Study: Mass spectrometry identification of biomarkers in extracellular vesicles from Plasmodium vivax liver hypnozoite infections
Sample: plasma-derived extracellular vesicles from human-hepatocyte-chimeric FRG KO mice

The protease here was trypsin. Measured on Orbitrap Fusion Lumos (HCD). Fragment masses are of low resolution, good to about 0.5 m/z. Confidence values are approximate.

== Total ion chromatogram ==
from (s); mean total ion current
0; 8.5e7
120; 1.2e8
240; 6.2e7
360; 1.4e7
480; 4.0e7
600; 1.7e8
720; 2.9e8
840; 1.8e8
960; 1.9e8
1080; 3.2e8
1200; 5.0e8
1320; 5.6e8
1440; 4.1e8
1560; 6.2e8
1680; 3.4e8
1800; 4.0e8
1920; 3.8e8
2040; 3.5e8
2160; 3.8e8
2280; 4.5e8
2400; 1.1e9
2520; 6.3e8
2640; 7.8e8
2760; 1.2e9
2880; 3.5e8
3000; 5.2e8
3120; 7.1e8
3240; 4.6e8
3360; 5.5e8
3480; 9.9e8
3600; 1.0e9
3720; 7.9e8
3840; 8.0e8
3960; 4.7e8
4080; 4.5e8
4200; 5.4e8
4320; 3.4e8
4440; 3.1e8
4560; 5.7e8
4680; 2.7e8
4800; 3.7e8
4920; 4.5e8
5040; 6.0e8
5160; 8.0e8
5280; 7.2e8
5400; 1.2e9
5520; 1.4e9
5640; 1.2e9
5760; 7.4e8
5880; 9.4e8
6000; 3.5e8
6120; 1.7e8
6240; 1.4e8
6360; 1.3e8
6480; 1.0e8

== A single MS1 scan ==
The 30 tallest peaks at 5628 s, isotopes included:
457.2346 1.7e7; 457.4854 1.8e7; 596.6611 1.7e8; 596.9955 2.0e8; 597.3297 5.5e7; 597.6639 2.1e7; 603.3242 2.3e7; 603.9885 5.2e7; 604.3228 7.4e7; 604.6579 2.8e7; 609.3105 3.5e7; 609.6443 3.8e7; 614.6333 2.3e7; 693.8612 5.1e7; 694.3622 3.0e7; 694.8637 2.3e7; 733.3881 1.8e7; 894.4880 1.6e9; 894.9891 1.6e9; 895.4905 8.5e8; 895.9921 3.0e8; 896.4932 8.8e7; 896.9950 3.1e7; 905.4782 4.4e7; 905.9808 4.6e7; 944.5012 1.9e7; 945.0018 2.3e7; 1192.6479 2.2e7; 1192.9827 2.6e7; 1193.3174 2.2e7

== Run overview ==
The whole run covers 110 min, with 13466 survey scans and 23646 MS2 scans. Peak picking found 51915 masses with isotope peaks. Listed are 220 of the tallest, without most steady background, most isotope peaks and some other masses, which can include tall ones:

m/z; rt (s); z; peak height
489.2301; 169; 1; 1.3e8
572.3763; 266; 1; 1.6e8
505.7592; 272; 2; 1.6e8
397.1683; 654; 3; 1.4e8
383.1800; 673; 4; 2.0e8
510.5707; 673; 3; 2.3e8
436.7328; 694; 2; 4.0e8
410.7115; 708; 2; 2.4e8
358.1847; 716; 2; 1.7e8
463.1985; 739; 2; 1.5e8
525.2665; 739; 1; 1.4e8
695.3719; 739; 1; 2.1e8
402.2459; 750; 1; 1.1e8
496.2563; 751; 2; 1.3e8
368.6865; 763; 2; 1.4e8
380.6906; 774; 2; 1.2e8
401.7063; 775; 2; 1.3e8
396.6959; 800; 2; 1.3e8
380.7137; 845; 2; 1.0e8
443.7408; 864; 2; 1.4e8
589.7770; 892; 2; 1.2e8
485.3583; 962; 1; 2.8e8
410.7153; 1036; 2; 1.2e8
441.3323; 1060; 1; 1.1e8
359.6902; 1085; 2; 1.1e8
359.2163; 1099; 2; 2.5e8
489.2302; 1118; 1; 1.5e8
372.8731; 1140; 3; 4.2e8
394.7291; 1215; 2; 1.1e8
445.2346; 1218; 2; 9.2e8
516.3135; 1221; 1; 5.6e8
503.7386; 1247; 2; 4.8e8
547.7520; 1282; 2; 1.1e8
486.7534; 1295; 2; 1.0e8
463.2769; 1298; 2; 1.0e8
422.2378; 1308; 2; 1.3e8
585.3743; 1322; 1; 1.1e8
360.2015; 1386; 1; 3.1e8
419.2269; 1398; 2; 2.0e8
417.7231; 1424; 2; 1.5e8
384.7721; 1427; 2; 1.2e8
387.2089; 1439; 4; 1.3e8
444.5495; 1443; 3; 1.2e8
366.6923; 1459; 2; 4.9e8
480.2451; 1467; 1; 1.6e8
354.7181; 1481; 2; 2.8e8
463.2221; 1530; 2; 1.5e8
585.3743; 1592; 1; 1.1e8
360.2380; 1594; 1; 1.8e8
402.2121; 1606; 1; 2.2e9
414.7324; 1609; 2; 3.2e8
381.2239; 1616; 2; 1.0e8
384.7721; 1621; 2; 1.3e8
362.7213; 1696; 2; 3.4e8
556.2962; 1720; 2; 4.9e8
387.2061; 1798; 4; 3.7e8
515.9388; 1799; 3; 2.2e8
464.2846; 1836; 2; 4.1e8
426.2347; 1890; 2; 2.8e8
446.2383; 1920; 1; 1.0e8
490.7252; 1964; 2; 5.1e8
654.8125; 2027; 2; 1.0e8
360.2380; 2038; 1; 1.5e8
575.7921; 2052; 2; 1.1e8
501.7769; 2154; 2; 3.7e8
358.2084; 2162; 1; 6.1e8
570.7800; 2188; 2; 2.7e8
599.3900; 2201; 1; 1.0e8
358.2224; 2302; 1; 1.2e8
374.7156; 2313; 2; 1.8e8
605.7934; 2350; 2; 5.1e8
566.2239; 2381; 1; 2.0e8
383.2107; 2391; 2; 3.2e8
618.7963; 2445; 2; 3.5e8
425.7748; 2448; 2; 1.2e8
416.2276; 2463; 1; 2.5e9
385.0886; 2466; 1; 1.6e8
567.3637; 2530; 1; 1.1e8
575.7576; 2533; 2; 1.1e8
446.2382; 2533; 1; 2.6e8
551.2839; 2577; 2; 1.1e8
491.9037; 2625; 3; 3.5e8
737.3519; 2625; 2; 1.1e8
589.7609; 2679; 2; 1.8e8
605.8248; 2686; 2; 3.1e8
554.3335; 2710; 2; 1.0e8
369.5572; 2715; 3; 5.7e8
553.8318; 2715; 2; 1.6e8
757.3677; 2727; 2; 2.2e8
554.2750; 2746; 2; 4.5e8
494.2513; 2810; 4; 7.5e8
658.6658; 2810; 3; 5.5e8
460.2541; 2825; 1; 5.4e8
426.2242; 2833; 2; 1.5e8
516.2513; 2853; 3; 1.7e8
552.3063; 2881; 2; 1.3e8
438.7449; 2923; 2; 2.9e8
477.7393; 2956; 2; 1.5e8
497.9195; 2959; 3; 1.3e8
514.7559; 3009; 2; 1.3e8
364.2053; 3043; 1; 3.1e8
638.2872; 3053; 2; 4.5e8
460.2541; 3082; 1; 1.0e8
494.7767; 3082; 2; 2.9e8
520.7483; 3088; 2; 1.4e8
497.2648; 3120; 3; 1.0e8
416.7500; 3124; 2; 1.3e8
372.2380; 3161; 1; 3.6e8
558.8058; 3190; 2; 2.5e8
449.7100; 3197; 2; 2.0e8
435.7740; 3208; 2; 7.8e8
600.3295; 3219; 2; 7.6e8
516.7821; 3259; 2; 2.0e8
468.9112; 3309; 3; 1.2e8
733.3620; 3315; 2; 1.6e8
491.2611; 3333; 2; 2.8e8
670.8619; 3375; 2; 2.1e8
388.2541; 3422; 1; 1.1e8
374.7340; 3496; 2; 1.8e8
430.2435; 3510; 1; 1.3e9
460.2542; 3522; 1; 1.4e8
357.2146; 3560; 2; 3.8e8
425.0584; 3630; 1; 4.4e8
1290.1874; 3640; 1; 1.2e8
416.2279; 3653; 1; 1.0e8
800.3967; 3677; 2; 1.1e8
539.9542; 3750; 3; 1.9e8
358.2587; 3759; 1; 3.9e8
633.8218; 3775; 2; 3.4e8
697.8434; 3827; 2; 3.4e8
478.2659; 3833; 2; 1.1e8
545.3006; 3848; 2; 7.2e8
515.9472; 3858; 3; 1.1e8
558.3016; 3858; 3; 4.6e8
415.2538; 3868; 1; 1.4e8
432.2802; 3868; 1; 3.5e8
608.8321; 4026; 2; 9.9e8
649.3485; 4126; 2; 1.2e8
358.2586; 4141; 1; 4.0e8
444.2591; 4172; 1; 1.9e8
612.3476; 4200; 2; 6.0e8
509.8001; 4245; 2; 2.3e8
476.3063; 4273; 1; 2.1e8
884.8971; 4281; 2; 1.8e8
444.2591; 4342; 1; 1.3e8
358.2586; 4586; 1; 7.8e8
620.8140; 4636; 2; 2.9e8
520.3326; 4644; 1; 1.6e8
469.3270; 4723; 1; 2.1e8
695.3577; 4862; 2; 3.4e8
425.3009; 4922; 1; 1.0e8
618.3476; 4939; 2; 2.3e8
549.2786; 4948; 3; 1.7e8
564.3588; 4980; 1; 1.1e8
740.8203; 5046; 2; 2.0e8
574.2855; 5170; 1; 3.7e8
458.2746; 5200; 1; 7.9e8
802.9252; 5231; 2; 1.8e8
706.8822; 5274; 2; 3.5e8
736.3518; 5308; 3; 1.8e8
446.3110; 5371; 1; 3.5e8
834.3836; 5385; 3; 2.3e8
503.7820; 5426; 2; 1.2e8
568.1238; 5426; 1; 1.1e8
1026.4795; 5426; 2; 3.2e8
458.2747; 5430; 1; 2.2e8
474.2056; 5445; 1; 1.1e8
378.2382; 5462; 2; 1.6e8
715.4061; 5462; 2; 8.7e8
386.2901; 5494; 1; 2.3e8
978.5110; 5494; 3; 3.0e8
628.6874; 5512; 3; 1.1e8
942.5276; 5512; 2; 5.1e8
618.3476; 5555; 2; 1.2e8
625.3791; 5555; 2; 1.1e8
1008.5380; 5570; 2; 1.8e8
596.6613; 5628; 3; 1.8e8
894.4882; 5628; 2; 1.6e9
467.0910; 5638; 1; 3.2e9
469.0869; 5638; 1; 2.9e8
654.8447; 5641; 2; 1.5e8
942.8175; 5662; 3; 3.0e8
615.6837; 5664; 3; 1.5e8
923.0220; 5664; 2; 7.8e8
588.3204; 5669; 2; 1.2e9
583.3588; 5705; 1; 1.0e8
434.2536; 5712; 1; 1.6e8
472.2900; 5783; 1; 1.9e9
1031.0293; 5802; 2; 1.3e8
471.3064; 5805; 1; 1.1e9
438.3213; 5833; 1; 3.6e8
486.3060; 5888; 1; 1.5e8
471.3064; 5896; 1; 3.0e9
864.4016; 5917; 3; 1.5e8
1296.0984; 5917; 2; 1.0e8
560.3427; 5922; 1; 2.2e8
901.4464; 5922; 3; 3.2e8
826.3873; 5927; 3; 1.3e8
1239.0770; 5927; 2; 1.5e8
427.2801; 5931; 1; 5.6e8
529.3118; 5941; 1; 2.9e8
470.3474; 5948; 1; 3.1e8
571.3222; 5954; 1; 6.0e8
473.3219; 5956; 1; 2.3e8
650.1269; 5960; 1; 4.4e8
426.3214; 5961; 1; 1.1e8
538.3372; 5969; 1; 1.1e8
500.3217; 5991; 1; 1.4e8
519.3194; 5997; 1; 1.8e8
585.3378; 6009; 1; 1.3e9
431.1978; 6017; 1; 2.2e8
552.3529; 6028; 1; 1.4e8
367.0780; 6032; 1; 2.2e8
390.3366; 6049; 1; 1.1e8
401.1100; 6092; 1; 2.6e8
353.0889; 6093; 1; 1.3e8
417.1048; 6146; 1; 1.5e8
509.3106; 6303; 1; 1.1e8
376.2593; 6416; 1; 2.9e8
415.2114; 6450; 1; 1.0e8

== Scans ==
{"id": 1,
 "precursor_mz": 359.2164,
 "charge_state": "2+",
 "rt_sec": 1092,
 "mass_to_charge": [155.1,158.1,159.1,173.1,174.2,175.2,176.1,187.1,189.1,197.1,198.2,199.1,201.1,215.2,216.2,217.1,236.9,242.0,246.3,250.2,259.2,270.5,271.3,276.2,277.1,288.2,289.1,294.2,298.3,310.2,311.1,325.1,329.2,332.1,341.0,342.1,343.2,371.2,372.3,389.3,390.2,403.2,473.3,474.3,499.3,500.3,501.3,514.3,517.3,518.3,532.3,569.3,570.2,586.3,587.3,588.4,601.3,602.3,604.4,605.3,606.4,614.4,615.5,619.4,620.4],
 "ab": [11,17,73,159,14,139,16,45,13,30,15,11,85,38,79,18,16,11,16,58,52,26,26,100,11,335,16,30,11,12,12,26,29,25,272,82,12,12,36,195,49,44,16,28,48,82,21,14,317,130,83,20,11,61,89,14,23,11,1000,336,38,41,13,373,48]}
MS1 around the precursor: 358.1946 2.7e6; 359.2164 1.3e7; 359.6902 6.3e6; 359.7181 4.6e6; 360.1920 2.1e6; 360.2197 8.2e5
Sequence: LSGATIR
Conf.: 45%
Other contenders: LSGATLR (prob. 45%)
Matched peaks under the best match:
y6: 604.4
y6 isotope: 605.3
y2: 288.2
y5: 517.3
y3: 389.3
a2: 173.1
y1: 175.2
y5 isotope: 518.3
y6-NH3: 587.3
b2: 201.1
y5-NH3: 500.3
y6-H2O: 586.3
y5²⁺: 259.2
y3 isotope: 390.2
y5-H2O: 499.3
y3-NH3: 372.3
b4: 329.2
y5-NH3 isotope: 501.3
y6-NH3 isotope: 588.4

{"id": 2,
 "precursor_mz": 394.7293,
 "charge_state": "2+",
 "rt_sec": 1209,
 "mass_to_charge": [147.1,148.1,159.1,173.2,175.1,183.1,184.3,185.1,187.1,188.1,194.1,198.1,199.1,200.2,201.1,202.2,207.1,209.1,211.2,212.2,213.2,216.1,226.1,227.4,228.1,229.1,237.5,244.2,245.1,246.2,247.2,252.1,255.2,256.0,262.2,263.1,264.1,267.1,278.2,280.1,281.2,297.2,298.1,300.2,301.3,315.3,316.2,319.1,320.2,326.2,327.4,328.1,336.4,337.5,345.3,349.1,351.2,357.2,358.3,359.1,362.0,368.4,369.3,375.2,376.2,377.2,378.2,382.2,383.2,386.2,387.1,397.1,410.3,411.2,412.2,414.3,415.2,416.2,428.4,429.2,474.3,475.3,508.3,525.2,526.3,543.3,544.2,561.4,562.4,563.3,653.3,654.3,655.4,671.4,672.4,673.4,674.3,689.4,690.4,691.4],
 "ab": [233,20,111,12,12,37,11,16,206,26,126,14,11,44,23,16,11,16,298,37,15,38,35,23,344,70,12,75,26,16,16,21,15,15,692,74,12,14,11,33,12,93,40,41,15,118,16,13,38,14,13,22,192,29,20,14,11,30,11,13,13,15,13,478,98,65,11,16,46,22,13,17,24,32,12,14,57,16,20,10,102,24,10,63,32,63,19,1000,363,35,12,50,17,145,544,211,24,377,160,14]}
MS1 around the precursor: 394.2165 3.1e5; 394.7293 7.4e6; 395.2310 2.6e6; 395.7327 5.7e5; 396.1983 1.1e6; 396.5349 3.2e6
Sequence: VQSVIDK
Conf.: 99%
Matched peaks:
y5: 561.4
y2: 262.2
y6-NH3: 672.4
y3: 375.2
y6: 689.4
y5 isotope: 562.4
b2: 228.1
b2-NH3: 211.2
y1: 147.1
y6-NH3 isotope: 673.4
y6-H2O²⁺: 336.4
y6 isotope: 690.4
y6-H2O: 671.4
b3: 315.3
y4: 474.3
y3 isotope: 376.2
b3-H2O: 297.2
y2-H2O: 244.2
y5-H2O: 543.3
a2: 200.2
y3-H2O: 357.2
y4 isotope: 475.3
y6²⁺: 345.3
y5-H2O isotope: 544.2

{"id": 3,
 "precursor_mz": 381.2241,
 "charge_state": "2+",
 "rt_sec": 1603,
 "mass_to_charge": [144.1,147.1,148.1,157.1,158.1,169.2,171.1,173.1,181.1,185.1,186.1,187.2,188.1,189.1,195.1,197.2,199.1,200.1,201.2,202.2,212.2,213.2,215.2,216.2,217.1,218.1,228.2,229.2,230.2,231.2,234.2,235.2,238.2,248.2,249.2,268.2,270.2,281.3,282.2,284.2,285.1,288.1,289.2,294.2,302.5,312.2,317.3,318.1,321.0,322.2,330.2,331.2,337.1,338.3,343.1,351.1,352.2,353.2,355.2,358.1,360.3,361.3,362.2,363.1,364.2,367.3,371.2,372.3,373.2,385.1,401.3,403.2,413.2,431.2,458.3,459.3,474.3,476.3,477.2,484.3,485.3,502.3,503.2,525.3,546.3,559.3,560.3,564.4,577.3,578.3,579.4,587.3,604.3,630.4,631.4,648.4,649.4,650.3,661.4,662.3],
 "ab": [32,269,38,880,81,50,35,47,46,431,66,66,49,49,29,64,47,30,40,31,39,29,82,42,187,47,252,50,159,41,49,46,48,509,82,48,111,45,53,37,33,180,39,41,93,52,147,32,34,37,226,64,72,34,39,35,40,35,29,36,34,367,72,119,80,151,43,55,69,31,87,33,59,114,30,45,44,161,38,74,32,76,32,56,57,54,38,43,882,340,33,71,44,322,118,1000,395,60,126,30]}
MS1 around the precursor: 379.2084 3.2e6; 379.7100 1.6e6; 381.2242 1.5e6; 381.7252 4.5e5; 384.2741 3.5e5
Sequence: LATDLTK
Conf.: 99%
Matched peaks:
y6: 648.4
y5: 577.3
a2: 157.1
y2: 248.2
b2: 185.1
y6 isotope: 649.4
y3: 361.3
y5 isotope: 578.3
y1: 147.1
y4: 476.3
y2-H2O: 230.2
b4: 401.3
y3 isotope: 362.2
y5-H2O: 559.3
b3-H2O: 268.2
y4 isotope: 477.2
y4-H2O: 458.3

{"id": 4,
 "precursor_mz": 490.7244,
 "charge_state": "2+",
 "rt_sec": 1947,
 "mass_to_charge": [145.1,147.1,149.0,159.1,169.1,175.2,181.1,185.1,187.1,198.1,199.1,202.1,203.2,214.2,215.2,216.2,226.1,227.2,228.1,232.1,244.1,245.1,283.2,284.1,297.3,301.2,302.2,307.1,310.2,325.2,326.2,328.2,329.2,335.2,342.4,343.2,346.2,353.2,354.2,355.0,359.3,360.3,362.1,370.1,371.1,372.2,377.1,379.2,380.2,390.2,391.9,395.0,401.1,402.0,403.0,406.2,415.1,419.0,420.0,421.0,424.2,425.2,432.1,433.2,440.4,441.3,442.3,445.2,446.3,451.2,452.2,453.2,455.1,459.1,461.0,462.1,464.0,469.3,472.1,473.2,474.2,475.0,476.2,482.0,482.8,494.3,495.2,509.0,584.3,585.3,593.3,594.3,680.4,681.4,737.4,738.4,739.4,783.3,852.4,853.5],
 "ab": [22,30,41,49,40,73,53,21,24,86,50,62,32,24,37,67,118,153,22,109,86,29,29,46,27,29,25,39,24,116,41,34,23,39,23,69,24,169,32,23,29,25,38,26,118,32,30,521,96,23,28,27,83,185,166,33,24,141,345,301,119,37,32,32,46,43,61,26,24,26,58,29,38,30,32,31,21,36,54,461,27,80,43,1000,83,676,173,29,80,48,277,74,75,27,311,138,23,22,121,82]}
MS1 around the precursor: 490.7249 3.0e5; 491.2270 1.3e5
Sequence: QDGSVDFGR
Conf.: 99%
Matched peaks:
precursor-H2O²⁺: 482.0
y4: 494.3
y3: 379.2
y7: 737.4
y5: 593.3
y4 isotope: 495.2
b2-NH3: 227.2
y7 isotope: 738.4
y8: 852.4
b2-H2O: 226.1
b4-NH3: 371.1
y2: 232.1
y3 isotope: 380.2
b2: 244.1
y8 isotope: 853.5
b6-H2O: 584.3
y6: 680.4
y5 isotope: 594.3
y1: 175.2
a2: 216.2
b3-NH3: 284.1
y2-NH3: 215.2
b5-H2O: 469.3
b4-NH3 isotope: 372.2
b3: 301.2
b3-H2O: 283.2
y6 isotope: 681.4
y2-H2O: 214.2

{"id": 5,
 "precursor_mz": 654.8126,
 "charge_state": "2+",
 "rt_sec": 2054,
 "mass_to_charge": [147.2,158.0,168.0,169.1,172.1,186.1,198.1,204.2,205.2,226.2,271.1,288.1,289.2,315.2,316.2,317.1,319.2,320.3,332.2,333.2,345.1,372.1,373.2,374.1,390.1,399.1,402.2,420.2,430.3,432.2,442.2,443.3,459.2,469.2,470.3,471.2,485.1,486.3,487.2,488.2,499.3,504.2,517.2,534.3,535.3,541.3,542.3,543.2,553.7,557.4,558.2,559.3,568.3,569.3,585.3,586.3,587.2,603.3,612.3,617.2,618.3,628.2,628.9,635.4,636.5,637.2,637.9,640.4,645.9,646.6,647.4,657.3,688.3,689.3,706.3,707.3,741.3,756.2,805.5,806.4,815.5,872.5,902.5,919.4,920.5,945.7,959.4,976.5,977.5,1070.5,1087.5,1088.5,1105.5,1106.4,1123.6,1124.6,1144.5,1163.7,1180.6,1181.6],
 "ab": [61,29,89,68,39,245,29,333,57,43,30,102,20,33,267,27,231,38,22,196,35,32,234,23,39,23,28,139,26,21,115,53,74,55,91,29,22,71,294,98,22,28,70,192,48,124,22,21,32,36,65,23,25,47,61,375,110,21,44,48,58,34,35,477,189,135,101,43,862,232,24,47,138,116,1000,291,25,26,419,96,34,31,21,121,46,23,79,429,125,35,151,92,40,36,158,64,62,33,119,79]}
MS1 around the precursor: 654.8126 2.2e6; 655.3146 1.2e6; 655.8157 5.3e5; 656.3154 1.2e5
Sequence: QGFGNVATNTDGK
Conf.: 99%
Matched peaks:
y7: 706.3
precursor-H2O²⁺: 645.9
y6: 635.4
y10: 976.5
y8: 805.5
b6-NH3: 586.3
y2: 204.2
b5-NH3: 487.2
y7 isotope: 707.3
b3-NH3: 316.2
b2: 186.1
b4-NH3: 373.2
y3: 319.2
b3: 333.2
y5: 534.3
y6 isotope: 636.5
y11: 1123.6
b11-H2O: 1087.5
y4: 420.2
y7-H2O: 688.3
y10 isotope: 977.5
y9: 919.4
y12: 1180.6
b6-NH3 isotope: 587.2
b5-NH3 isotope: 488.2
y8 isotope: 806.4
b2-H2O: 168.0
y12 isotope: 1181.6
b5-H2O: 486.3
y5-NH3: 517.2
y11 isotope: 1124.6
b12-H2O: 1144.5
y1: 147.2
b6-H2O: 585.3
y6-NH3: 618.3
y5 isotope: 535.3
b7-NH3: 657.3
y9 isotope: 920.5
b4: 390.1
b3-H2O: 315.2
b4-H2O: 372.1
b9-NH3: 872.5
a2: 158.0
b5: 504.2
y4-H2O: 402.2
b4-NH3 isotope: 374.1
y9-NH3: 902.5
b6: 603.3

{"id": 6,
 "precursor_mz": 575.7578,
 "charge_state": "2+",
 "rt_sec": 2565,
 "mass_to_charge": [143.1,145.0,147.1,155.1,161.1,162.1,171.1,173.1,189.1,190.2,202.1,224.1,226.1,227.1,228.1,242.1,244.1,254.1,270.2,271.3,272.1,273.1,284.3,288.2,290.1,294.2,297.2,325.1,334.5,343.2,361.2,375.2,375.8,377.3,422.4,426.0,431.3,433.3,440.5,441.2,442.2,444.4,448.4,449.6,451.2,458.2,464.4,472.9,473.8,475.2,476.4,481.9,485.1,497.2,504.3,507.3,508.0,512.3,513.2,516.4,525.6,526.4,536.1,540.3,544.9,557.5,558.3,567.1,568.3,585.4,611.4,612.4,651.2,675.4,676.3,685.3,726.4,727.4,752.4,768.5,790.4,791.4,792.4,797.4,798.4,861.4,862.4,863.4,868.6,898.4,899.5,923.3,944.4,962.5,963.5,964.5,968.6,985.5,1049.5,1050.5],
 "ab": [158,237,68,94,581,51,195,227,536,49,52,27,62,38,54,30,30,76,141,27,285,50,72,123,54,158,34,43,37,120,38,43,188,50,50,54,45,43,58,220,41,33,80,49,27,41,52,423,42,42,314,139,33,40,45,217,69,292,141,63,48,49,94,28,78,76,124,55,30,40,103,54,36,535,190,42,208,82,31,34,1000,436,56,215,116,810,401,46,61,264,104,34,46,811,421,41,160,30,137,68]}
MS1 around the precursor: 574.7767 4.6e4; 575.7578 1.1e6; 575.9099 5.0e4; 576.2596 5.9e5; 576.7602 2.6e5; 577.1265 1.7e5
Sequence: TSTADYAM[+15.9949]FK
Conf.: 99%
Matched peaks:
y6: 790.4
y8: 962.5
y7: 861.4
a2: 161.1
b2: 189.1
y5: 675.4
y6 isotope: 791.4
y8-H2O²⁺: 472.9
y8 isotope: 963.5
y7 isotope: 862.4
b5: 476.4
y4: 512.3
b3-H2O: 272.1
y3: 441.2
b2-H2O: 171.1
y5 isotope: 676.3
y2: 294.2
y8²⁺: 481.9
y9: 1049.5
b4-H2O: 343.2
y1: 147.1
y9 isotope: 1050.5
b3: 290.1
y8-H2O: 944.4
y3 isotope: 442.2
b5-H2O: 458.2
b4: 361.2

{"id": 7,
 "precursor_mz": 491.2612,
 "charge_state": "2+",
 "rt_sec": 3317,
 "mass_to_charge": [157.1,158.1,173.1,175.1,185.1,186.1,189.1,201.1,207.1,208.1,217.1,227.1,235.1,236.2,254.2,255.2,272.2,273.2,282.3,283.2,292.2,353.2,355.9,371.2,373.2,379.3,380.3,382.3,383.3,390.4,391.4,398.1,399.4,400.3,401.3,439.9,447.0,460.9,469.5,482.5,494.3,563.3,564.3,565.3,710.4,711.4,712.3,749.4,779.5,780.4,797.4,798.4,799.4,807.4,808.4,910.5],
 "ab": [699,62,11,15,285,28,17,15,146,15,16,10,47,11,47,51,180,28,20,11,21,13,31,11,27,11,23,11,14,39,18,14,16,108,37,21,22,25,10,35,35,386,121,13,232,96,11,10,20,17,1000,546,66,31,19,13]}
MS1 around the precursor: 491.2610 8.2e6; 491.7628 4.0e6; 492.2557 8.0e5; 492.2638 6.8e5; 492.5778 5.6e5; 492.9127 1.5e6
Sequence: ALSFYQPR
Conf.: 99%
Matched peaks:
y6: 797.4
a2: 157.1
y6 isotope: 798.4
y4: 563.3
b2: 185.1
y5 or b6: 710.4
b3 or y2: 272.2
y3: 400.3
y6-H2O²⁺: 390.4
precursor-H2O²⁺: 482.5
y5²⁺: 355.9
b7: 807.4
y4²⁺: 282.3
b7 isotope: 808.4

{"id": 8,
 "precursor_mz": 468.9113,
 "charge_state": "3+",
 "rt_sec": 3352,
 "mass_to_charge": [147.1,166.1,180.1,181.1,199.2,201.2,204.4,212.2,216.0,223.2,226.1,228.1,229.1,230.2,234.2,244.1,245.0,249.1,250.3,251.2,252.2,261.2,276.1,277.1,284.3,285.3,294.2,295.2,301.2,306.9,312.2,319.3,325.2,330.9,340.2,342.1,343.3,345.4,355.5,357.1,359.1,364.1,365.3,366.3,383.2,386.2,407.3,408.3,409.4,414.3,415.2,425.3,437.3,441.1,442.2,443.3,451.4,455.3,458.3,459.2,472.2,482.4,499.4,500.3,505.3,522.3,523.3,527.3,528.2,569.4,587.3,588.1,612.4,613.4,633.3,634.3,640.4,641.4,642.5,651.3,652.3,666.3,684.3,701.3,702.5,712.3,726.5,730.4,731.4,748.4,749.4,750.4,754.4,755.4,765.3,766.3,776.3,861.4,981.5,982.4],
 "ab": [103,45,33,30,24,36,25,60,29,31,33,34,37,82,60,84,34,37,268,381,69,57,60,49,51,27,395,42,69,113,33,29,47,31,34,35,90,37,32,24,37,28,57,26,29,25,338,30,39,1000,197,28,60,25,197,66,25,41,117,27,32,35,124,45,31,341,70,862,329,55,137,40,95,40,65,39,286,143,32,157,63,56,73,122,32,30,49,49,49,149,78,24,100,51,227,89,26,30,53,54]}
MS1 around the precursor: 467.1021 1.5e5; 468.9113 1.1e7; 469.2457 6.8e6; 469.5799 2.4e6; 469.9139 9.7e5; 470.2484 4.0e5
Sequence: IHYLLNEDIM[+15.9949]K
Conf.: 99%
Matched peaks:
b3: 414.3
b4: 527.3
y2: 294.2
b2: 251.2
y4: 522.3
y3: 407.3
b4 isotope: 528.2
b5: 640.4
y6: 765.3
b3 isotope: 415.2
b7²⁺: 442.2
y5: 651.3
y6-NH3: 748.4
b5 isotope: 641.4
a4: 499.4
y1: 147.1
b6: 754.4
y6 isotope: 766.3
y6-NH3 isotope: 749.4
y4 isotope: 523.3
y5 isotope: 652.3
b6 isotope: 755.4
a2: 223.2
y3 isotope: 408.3
y6²⁺: 383.2

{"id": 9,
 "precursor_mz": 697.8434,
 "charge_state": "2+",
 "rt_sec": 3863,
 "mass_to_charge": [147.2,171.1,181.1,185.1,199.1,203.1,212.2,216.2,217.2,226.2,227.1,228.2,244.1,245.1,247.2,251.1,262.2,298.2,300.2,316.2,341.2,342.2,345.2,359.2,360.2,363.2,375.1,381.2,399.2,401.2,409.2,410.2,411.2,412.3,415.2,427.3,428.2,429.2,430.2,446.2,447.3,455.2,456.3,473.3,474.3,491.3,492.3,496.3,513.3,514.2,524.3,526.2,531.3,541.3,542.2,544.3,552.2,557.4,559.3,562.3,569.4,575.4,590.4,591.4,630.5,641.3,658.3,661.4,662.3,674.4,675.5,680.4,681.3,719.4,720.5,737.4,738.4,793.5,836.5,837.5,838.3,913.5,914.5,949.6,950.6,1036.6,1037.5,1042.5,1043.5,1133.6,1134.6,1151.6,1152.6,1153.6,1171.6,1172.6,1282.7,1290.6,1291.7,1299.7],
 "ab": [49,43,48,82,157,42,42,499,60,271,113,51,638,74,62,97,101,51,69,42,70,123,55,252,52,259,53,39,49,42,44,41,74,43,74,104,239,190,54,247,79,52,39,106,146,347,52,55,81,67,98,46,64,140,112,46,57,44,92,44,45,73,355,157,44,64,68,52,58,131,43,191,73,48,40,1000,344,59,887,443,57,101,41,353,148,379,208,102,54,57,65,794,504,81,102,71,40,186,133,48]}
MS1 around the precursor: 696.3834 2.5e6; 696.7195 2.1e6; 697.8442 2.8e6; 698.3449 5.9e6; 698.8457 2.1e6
Sequence: NEDSLVFVQTDK
Conf.: 99%
Matched peaks:
y6: 737.4
y7: 836.5
y10: 1151.6
b2: 244.1
y10 isotope: 1152.6
a2: 216.2
y7 isotope: 837.5
y9: 1036.6
y5: 590.4
y8: 949.6
y4: 491.3
y6 isotope: 738.4
b2-H2O: 226.2
y3: 363.2
b3: 359.2
b4: 446.2
b4-H2O: 428.2
y9 isotope: 1037.5
y5 isotope: 591.4
y8 isotope: 950.6
y4-NH3: 474.3
b5-H2O: 541.3
b3-NH3: 342.2
y4-H2O: 473.3
y2: 262.2
b5: 559.3
b4 isotope: 447.3
b3-H2O: 341.2
b6: 658.3
y10-NH3: 1134.6
a5: 531.3
b6-NH3: 641.3
y3-H2O: 345.2
b3 isotope: 360.2
y4 isotope: 492.3
y1: 147.2
y6-H2O: 719.4

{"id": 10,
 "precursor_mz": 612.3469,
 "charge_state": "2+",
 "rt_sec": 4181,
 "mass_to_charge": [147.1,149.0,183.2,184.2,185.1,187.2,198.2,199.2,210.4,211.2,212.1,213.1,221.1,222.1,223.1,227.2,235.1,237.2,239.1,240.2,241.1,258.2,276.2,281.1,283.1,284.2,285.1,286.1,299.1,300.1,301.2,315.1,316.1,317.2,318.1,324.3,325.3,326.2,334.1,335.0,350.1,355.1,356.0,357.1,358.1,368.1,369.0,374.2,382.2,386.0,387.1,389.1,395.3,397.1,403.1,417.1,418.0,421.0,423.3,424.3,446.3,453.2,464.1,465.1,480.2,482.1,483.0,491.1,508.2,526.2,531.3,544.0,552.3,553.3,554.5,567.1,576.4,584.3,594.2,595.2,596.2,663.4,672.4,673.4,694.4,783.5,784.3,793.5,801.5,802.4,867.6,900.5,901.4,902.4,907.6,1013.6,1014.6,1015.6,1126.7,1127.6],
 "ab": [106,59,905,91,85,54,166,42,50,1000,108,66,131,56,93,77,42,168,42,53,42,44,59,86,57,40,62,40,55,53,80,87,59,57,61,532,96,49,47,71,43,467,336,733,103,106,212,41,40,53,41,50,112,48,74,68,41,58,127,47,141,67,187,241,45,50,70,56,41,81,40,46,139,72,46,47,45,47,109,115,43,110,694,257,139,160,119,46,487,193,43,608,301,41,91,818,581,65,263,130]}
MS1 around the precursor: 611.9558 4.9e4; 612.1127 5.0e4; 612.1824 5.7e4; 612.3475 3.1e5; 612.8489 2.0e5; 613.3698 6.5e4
Sequence: PLLVEPEGLEK
Conf.: 99%
Matched peaks:
b2: 211.2
a2: 183.2
y9: 1013.6
y6: 672.4
y8: 900.5
y9 isotope: 1014.6
b3: 324.3
y7: 801.5
y8 isotope: 901.4
y10: 1126.7
y6 isotope: 673.4
y7 isotope: 802.4
y7-H2O: 783.5
y4: 446.3
b5: 552.3
y10 isotope: 1127.6
b4: 423.3
a4: 395.3
y1: 147.1
y2: 276.2
b4 isotope: 424.3
y2-H2O: 258.2

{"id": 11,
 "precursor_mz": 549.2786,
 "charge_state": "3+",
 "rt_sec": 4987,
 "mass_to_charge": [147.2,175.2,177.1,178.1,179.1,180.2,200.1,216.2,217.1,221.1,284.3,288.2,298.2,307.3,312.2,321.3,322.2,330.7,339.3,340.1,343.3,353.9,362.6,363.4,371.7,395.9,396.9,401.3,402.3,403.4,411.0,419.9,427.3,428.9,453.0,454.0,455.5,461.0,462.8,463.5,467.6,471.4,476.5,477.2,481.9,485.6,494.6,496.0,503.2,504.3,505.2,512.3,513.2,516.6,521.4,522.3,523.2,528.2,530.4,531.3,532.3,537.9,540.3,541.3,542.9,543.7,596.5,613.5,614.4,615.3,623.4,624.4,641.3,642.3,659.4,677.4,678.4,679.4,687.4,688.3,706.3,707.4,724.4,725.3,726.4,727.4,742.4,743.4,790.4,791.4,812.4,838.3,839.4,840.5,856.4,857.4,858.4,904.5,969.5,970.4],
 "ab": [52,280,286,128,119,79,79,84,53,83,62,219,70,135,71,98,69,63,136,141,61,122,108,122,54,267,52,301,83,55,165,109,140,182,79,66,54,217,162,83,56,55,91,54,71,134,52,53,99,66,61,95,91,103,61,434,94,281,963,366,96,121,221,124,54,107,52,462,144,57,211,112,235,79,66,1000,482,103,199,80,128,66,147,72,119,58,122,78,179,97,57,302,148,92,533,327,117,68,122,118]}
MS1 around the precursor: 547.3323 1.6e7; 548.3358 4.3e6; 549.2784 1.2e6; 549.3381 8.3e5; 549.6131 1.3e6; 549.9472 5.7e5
Sequence: DSHSLTTNIM[+15.9949]EILR
Conf.: 99%
Matched peaks:
y5: 677.4
y4: 530.4
b8: 856.4
y5 isotope: 678.4
b5-H2O: 522.3
y4 isotope: 531.3
b8 isotope: 857.4
b8-H2O: 838.3
y3: 401.3
y1: 175.2
y6²⁺: 395.9
b6: 641.3
b5: 540.3
y2: 288.2
b11²⁺ or b6-H2O: 623.4
b8²⁺: 428.9
y6: 790.4
b8-H2O isotope: 839.4
b7-H2O: 724.4
b3: 340.1
y5²⁺: 339.3
b7: 742.4
b9: 969.5
b8-H2O²⁺: 419.9
y8²⁺: 503.2
b6²⁺: 321.3
y6 isotope: 791.4
b5-H2O isotope: 523.2
y3 isotope: 402.3
y7²⁺: 453.0
b6 isotope: 642.3
b7-H2O isotope: 725.3
y7: 904.5
y5-H2O: 659.4
b7²⁺: 371.7

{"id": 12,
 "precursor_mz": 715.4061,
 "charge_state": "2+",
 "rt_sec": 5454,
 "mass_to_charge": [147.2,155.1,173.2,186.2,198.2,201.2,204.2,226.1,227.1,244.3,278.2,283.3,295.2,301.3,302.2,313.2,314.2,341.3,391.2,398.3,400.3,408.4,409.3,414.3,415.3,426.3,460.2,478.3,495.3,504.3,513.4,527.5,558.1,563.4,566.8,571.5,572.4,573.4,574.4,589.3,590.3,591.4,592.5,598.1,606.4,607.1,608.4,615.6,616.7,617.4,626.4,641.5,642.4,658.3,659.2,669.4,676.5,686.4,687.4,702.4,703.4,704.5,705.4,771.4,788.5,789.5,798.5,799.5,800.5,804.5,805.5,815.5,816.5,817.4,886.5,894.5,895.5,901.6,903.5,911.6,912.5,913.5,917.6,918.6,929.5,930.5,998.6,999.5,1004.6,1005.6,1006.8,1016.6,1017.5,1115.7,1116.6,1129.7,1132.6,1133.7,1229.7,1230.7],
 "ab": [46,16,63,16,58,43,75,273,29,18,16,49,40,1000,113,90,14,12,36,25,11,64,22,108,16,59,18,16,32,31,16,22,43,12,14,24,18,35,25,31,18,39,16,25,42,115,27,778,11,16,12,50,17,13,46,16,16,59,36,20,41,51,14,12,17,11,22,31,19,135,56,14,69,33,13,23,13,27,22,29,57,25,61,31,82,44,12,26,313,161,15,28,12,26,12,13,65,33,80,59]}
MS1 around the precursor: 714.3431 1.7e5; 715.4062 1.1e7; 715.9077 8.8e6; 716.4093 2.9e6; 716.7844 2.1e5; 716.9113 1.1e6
Sequence: LSPQSIYNLLPGK
Conf.: 99%
Matched peaks:
y3: 301.3
y11²⁺: 615.6
y9: 1004.6
y9 isotope: 1005.6
y7: 804.5
y4: 414.3
y11: 1229.7
y2: 204.2
y10: 1132.6
b4-H2O: 408.4
a2: 173.2
y8: 917.6
b4: 426.3
y11 isotope: 1230.7
y7 isotope: 805.5
y6: 641.5
y3-H2O: 283.3
y1: 147.2
b2: 201.2
y10 isotope: 1133.7
b5-H2O: 495.3
y8 isotope: 918.6
b9: 1016.6
b6-H2O: 608.4
y10-NH3: 1115.7
b9-NH3: 999.5
a4: 398.3
y5: 527.5
b8: 903.5
y6 isotope: 642.4
y4 isotope: 415.3
b9 isotope: 1017.5
y10-NH3 isotope: 1116.6

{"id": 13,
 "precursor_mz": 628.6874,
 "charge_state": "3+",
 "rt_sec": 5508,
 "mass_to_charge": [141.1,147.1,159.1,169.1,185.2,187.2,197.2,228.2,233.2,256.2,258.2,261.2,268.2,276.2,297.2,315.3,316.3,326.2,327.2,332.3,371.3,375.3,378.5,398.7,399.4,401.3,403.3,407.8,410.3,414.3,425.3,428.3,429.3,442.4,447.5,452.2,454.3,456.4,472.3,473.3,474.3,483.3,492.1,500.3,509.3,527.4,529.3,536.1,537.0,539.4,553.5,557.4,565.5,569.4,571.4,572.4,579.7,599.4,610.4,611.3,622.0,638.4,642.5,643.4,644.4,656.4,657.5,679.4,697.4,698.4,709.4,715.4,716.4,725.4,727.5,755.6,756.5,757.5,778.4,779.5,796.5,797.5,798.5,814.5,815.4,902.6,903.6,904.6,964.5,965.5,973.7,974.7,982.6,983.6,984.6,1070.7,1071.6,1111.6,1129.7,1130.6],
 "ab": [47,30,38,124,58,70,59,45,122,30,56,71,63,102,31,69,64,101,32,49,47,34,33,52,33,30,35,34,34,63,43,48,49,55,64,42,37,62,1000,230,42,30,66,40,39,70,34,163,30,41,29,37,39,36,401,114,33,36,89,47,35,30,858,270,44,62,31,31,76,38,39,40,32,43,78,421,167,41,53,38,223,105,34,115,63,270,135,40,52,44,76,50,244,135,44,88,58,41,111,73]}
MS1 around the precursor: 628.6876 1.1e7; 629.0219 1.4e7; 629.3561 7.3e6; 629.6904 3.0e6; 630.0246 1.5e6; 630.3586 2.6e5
Sequence: VSVQLEASPAFLAVPVEK
Conf.: 99%
Matched peaks:
y4: 472.3
y6: 642.5
y7: 755.6
y5: 571.4
y6 isotope: 643.4
y8: 902.6
b10: 982.6
y4 isotope: 473.3
y7 isotope: 756.5
y10²⁺: 536.1
b10 isotope: 983.6
y8 isotope: 903.6
b2-H2O: 169.1
b8: 814.5
y5 isotope: 572.4
b11: 1129.7
y2: 276.2
y10: 1070.7
b7: 727.5
y9: 973.7
b11 isotope: 1130.6
b2: 187.2
b5: 527.4
b3-H2O: 268.2
b8 isotope: 815.4
b4: 414.3
b6: 656.4
y10 isotope: 1071.6
y9 isotope: 974.7
b7-H2O: 709.4
b5-H2O: 509.3
a2: 159.1
y4-H2O: 454.3
y3: 375.3
b6-H2O: 638.4
y1: 147.1

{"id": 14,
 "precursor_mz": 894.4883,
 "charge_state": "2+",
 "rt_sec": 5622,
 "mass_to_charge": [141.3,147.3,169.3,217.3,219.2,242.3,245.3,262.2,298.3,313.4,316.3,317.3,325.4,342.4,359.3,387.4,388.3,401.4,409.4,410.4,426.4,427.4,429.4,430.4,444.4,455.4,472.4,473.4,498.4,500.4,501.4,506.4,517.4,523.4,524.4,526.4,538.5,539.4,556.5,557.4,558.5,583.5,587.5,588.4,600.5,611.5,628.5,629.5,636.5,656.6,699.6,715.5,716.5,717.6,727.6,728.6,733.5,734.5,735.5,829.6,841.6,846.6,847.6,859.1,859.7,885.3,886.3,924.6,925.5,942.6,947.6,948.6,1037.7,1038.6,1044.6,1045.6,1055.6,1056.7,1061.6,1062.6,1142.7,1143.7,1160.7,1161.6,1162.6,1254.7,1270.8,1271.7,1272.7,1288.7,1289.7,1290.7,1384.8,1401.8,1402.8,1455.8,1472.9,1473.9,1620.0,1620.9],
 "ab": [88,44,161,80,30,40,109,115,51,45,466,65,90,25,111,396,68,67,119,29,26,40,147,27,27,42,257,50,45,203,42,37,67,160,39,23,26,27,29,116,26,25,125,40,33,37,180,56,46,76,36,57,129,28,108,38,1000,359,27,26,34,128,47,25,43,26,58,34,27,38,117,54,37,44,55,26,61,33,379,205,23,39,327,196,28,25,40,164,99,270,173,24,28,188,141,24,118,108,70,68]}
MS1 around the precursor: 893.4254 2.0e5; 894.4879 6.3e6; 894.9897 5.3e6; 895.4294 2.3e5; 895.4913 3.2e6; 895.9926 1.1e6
Sequence: APFALQVNTLPLNFDK
Conf.: 99%
Matched peaks:
y6: 733.5
b3: 316.3
b4: 387.4
y9: 1061.6
y6 isotope: 734.5
y10: 1160.7
y11: 1288.7
a5: 472.4
y9 isotope: 1062.6
b5: 500.4
y10 isotope: 1161.6
y12: 1401.8
b6: 628.5
y11 isotope: 1289.7
y11-NH3: 1271.7
b2: 169.3
y4: 523.4
y12 isotope: 1402.8
y6-NH3: 716.5
y7: 846.6
y3: 409.4
y13: 1472.9
y8: 947.6
y2: 262.2
a4: 359.3
y2-NH3: 245.3
b7: 727.6
y13 isotope: 1473.9
y11-NH3 isotope: 1272.7
a2: 141.3
y14: 1620.0
y14 isotope: 1620.9
b4 isotope: 388.3
b10: 1055.6
y6-H2O: 715.5
b6 isotope: 629.5
y9-NH3: 1044.6
y8 isotope: 948.6
b3-H2O: 298.3
y7 isotope: 847.6
y5: 636.5
b10-NH3: 1038.6
y1: 147.3
b5 isotope: 501.4
y11-H2O: 1270.8
y4 isotope: 524.4
y10-NH3: 1143.7
b7 isotope: 728.6
b9: 942.6
y4-NH3: 506.4
b10-H2O: 1037.7
b6-NH3: 611.5
a7: 699.6
b8: 841.6
b9-H2O: 924.6
b10 isotope: 1056.7
a6: 600.5
y3 isotope: 410.4
y12-NH3: 1384.8
y6-NH3 isotope: 717.6
y7-NH3: 829.6
y9-NH3 isotope: 1045.6
y13-NH3: 1455.8
y10-H2O: 1142.7

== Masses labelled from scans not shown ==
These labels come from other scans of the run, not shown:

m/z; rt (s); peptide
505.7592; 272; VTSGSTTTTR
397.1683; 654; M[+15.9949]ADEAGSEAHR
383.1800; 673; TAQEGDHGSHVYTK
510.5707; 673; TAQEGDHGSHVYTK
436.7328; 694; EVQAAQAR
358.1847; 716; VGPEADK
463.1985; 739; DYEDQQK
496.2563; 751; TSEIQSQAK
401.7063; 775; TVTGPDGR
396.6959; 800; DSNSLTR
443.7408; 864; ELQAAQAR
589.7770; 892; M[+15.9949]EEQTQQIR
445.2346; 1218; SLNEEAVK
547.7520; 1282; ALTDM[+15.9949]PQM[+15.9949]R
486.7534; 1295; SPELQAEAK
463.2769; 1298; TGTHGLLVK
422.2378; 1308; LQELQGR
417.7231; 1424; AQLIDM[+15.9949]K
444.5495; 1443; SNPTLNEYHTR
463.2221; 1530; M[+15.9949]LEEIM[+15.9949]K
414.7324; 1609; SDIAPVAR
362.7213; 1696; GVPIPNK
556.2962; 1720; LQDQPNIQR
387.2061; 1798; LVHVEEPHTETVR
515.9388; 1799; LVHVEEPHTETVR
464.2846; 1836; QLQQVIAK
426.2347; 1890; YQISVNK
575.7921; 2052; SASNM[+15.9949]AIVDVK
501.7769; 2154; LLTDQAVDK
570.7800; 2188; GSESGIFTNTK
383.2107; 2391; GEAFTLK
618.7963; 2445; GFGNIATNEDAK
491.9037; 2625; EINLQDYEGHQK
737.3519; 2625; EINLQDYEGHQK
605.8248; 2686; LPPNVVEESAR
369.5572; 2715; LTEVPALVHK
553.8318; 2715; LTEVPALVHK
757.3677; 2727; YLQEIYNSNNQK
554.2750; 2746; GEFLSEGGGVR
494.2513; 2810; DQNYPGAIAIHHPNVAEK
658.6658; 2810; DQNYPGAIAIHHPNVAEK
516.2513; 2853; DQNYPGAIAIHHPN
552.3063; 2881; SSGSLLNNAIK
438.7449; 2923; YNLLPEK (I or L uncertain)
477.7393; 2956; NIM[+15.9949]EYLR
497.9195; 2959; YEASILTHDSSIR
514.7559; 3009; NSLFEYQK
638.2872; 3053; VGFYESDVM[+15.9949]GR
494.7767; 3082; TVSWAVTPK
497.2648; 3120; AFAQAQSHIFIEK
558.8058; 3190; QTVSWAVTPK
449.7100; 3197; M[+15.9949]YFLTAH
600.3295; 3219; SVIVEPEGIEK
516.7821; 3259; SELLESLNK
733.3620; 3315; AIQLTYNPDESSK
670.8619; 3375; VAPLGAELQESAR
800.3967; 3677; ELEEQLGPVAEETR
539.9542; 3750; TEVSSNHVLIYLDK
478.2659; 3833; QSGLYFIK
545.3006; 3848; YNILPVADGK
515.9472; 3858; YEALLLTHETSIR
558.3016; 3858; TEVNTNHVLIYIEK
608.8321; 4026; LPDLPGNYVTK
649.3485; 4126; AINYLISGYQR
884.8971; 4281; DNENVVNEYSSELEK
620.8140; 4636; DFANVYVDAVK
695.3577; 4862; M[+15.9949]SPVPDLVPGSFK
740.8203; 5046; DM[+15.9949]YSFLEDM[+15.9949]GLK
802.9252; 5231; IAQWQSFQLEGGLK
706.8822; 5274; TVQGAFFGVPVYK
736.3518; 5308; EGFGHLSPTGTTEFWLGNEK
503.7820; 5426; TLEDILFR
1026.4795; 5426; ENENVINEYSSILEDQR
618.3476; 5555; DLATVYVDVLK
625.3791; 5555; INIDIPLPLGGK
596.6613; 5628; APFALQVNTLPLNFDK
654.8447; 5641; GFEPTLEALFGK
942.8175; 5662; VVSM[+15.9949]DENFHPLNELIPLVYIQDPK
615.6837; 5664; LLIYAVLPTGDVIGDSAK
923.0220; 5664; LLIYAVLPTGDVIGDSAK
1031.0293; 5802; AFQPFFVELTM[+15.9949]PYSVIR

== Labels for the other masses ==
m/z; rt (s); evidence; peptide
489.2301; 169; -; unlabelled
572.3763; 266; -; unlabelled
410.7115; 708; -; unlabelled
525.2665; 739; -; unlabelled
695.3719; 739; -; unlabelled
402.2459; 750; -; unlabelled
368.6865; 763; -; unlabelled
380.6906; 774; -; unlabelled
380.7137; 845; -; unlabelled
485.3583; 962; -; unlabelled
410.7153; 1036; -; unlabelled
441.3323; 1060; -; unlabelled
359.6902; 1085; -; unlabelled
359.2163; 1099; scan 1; LSGATIR (I or L uncertain)
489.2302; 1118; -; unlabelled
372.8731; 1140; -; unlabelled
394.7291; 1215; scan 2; VQSVIDK
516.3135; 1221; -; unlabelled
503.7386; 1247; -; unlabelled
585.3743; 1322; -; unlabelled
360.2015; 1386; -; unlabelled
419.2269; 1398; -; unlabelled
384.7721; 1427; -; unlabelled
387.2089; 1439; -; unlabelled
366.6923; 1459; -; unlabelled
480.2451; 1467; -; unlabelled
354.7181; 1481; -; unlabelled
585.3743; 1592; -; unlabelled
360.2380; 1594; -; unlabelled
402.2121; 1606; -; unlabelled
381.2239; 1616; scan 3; LATDLTK
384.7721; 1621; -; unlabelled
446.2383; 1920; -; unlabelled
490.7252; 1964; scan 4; QDGSVDFGR
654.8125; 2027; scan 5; QGFGNVATNTDGK
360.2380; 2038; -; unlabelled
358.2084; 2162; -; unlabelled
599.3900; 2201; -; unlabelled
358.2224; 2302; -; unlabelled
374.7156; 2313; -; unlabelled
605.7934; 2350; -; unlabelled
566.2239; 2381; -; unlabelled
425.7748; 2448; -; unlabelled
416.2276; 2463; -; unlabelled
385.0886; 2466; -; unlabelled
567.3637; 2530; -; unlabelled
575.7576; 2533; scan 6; TSTADYAM[+15.9949]FK
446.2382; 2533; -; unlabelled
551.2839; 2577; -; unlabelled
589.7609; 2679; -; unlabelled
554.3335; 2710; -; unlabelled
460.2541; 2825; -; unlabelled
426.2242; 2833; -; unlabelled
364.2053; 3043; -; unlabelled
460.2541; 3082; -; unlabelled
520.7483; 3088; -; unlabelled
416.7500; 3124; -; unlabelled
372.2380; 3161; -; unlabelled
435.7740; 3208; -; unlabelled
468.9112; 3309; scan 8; IHYLLNEDIM[+15.9949]K
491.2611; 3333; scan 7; ALSFYQPR
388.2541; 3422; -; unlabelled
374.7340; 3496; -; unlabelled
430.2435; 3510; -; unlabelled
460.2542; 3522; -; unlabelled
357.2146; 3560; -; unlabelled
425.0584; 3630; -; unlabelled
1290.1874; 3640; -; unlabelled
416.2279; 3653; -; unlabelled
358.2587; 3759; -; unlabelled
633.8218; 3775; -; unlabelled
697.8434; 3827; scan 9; NEDSLVFVQTDK
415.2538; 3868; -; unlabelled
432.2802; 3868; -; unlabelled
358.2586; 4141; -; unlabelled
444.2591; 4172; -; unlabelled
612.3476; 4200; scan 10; PLLVEPEGLEK
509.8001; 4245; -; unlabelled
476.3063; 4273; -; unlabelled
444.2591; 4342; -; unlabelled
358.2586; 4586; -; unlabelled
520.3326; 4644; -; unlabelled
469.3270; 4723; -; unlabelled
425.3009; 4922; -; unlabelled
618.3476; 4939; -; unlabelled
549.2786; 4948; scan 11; DSHSLTTNIM[+15.9949]EILR
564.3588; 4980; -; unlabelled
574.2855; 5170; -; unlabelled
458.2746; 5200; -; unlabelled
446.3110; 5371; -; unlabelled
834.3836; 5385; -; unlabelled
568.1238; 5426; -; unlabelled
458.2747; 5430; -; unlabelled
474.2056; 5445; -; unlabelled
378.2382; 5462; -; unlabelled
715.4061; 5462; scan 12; LSPQSIYNLLPGK
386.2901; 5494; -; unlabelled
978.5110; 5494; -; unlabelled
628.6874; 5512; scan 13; VSVQLEASPAFLAVPVEK
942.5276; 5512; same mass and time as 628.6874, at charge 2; VSVQLEASPAFLAVPVEK
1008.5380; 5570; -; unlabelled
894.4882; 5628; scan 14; APFALQVNTLPLNFDK
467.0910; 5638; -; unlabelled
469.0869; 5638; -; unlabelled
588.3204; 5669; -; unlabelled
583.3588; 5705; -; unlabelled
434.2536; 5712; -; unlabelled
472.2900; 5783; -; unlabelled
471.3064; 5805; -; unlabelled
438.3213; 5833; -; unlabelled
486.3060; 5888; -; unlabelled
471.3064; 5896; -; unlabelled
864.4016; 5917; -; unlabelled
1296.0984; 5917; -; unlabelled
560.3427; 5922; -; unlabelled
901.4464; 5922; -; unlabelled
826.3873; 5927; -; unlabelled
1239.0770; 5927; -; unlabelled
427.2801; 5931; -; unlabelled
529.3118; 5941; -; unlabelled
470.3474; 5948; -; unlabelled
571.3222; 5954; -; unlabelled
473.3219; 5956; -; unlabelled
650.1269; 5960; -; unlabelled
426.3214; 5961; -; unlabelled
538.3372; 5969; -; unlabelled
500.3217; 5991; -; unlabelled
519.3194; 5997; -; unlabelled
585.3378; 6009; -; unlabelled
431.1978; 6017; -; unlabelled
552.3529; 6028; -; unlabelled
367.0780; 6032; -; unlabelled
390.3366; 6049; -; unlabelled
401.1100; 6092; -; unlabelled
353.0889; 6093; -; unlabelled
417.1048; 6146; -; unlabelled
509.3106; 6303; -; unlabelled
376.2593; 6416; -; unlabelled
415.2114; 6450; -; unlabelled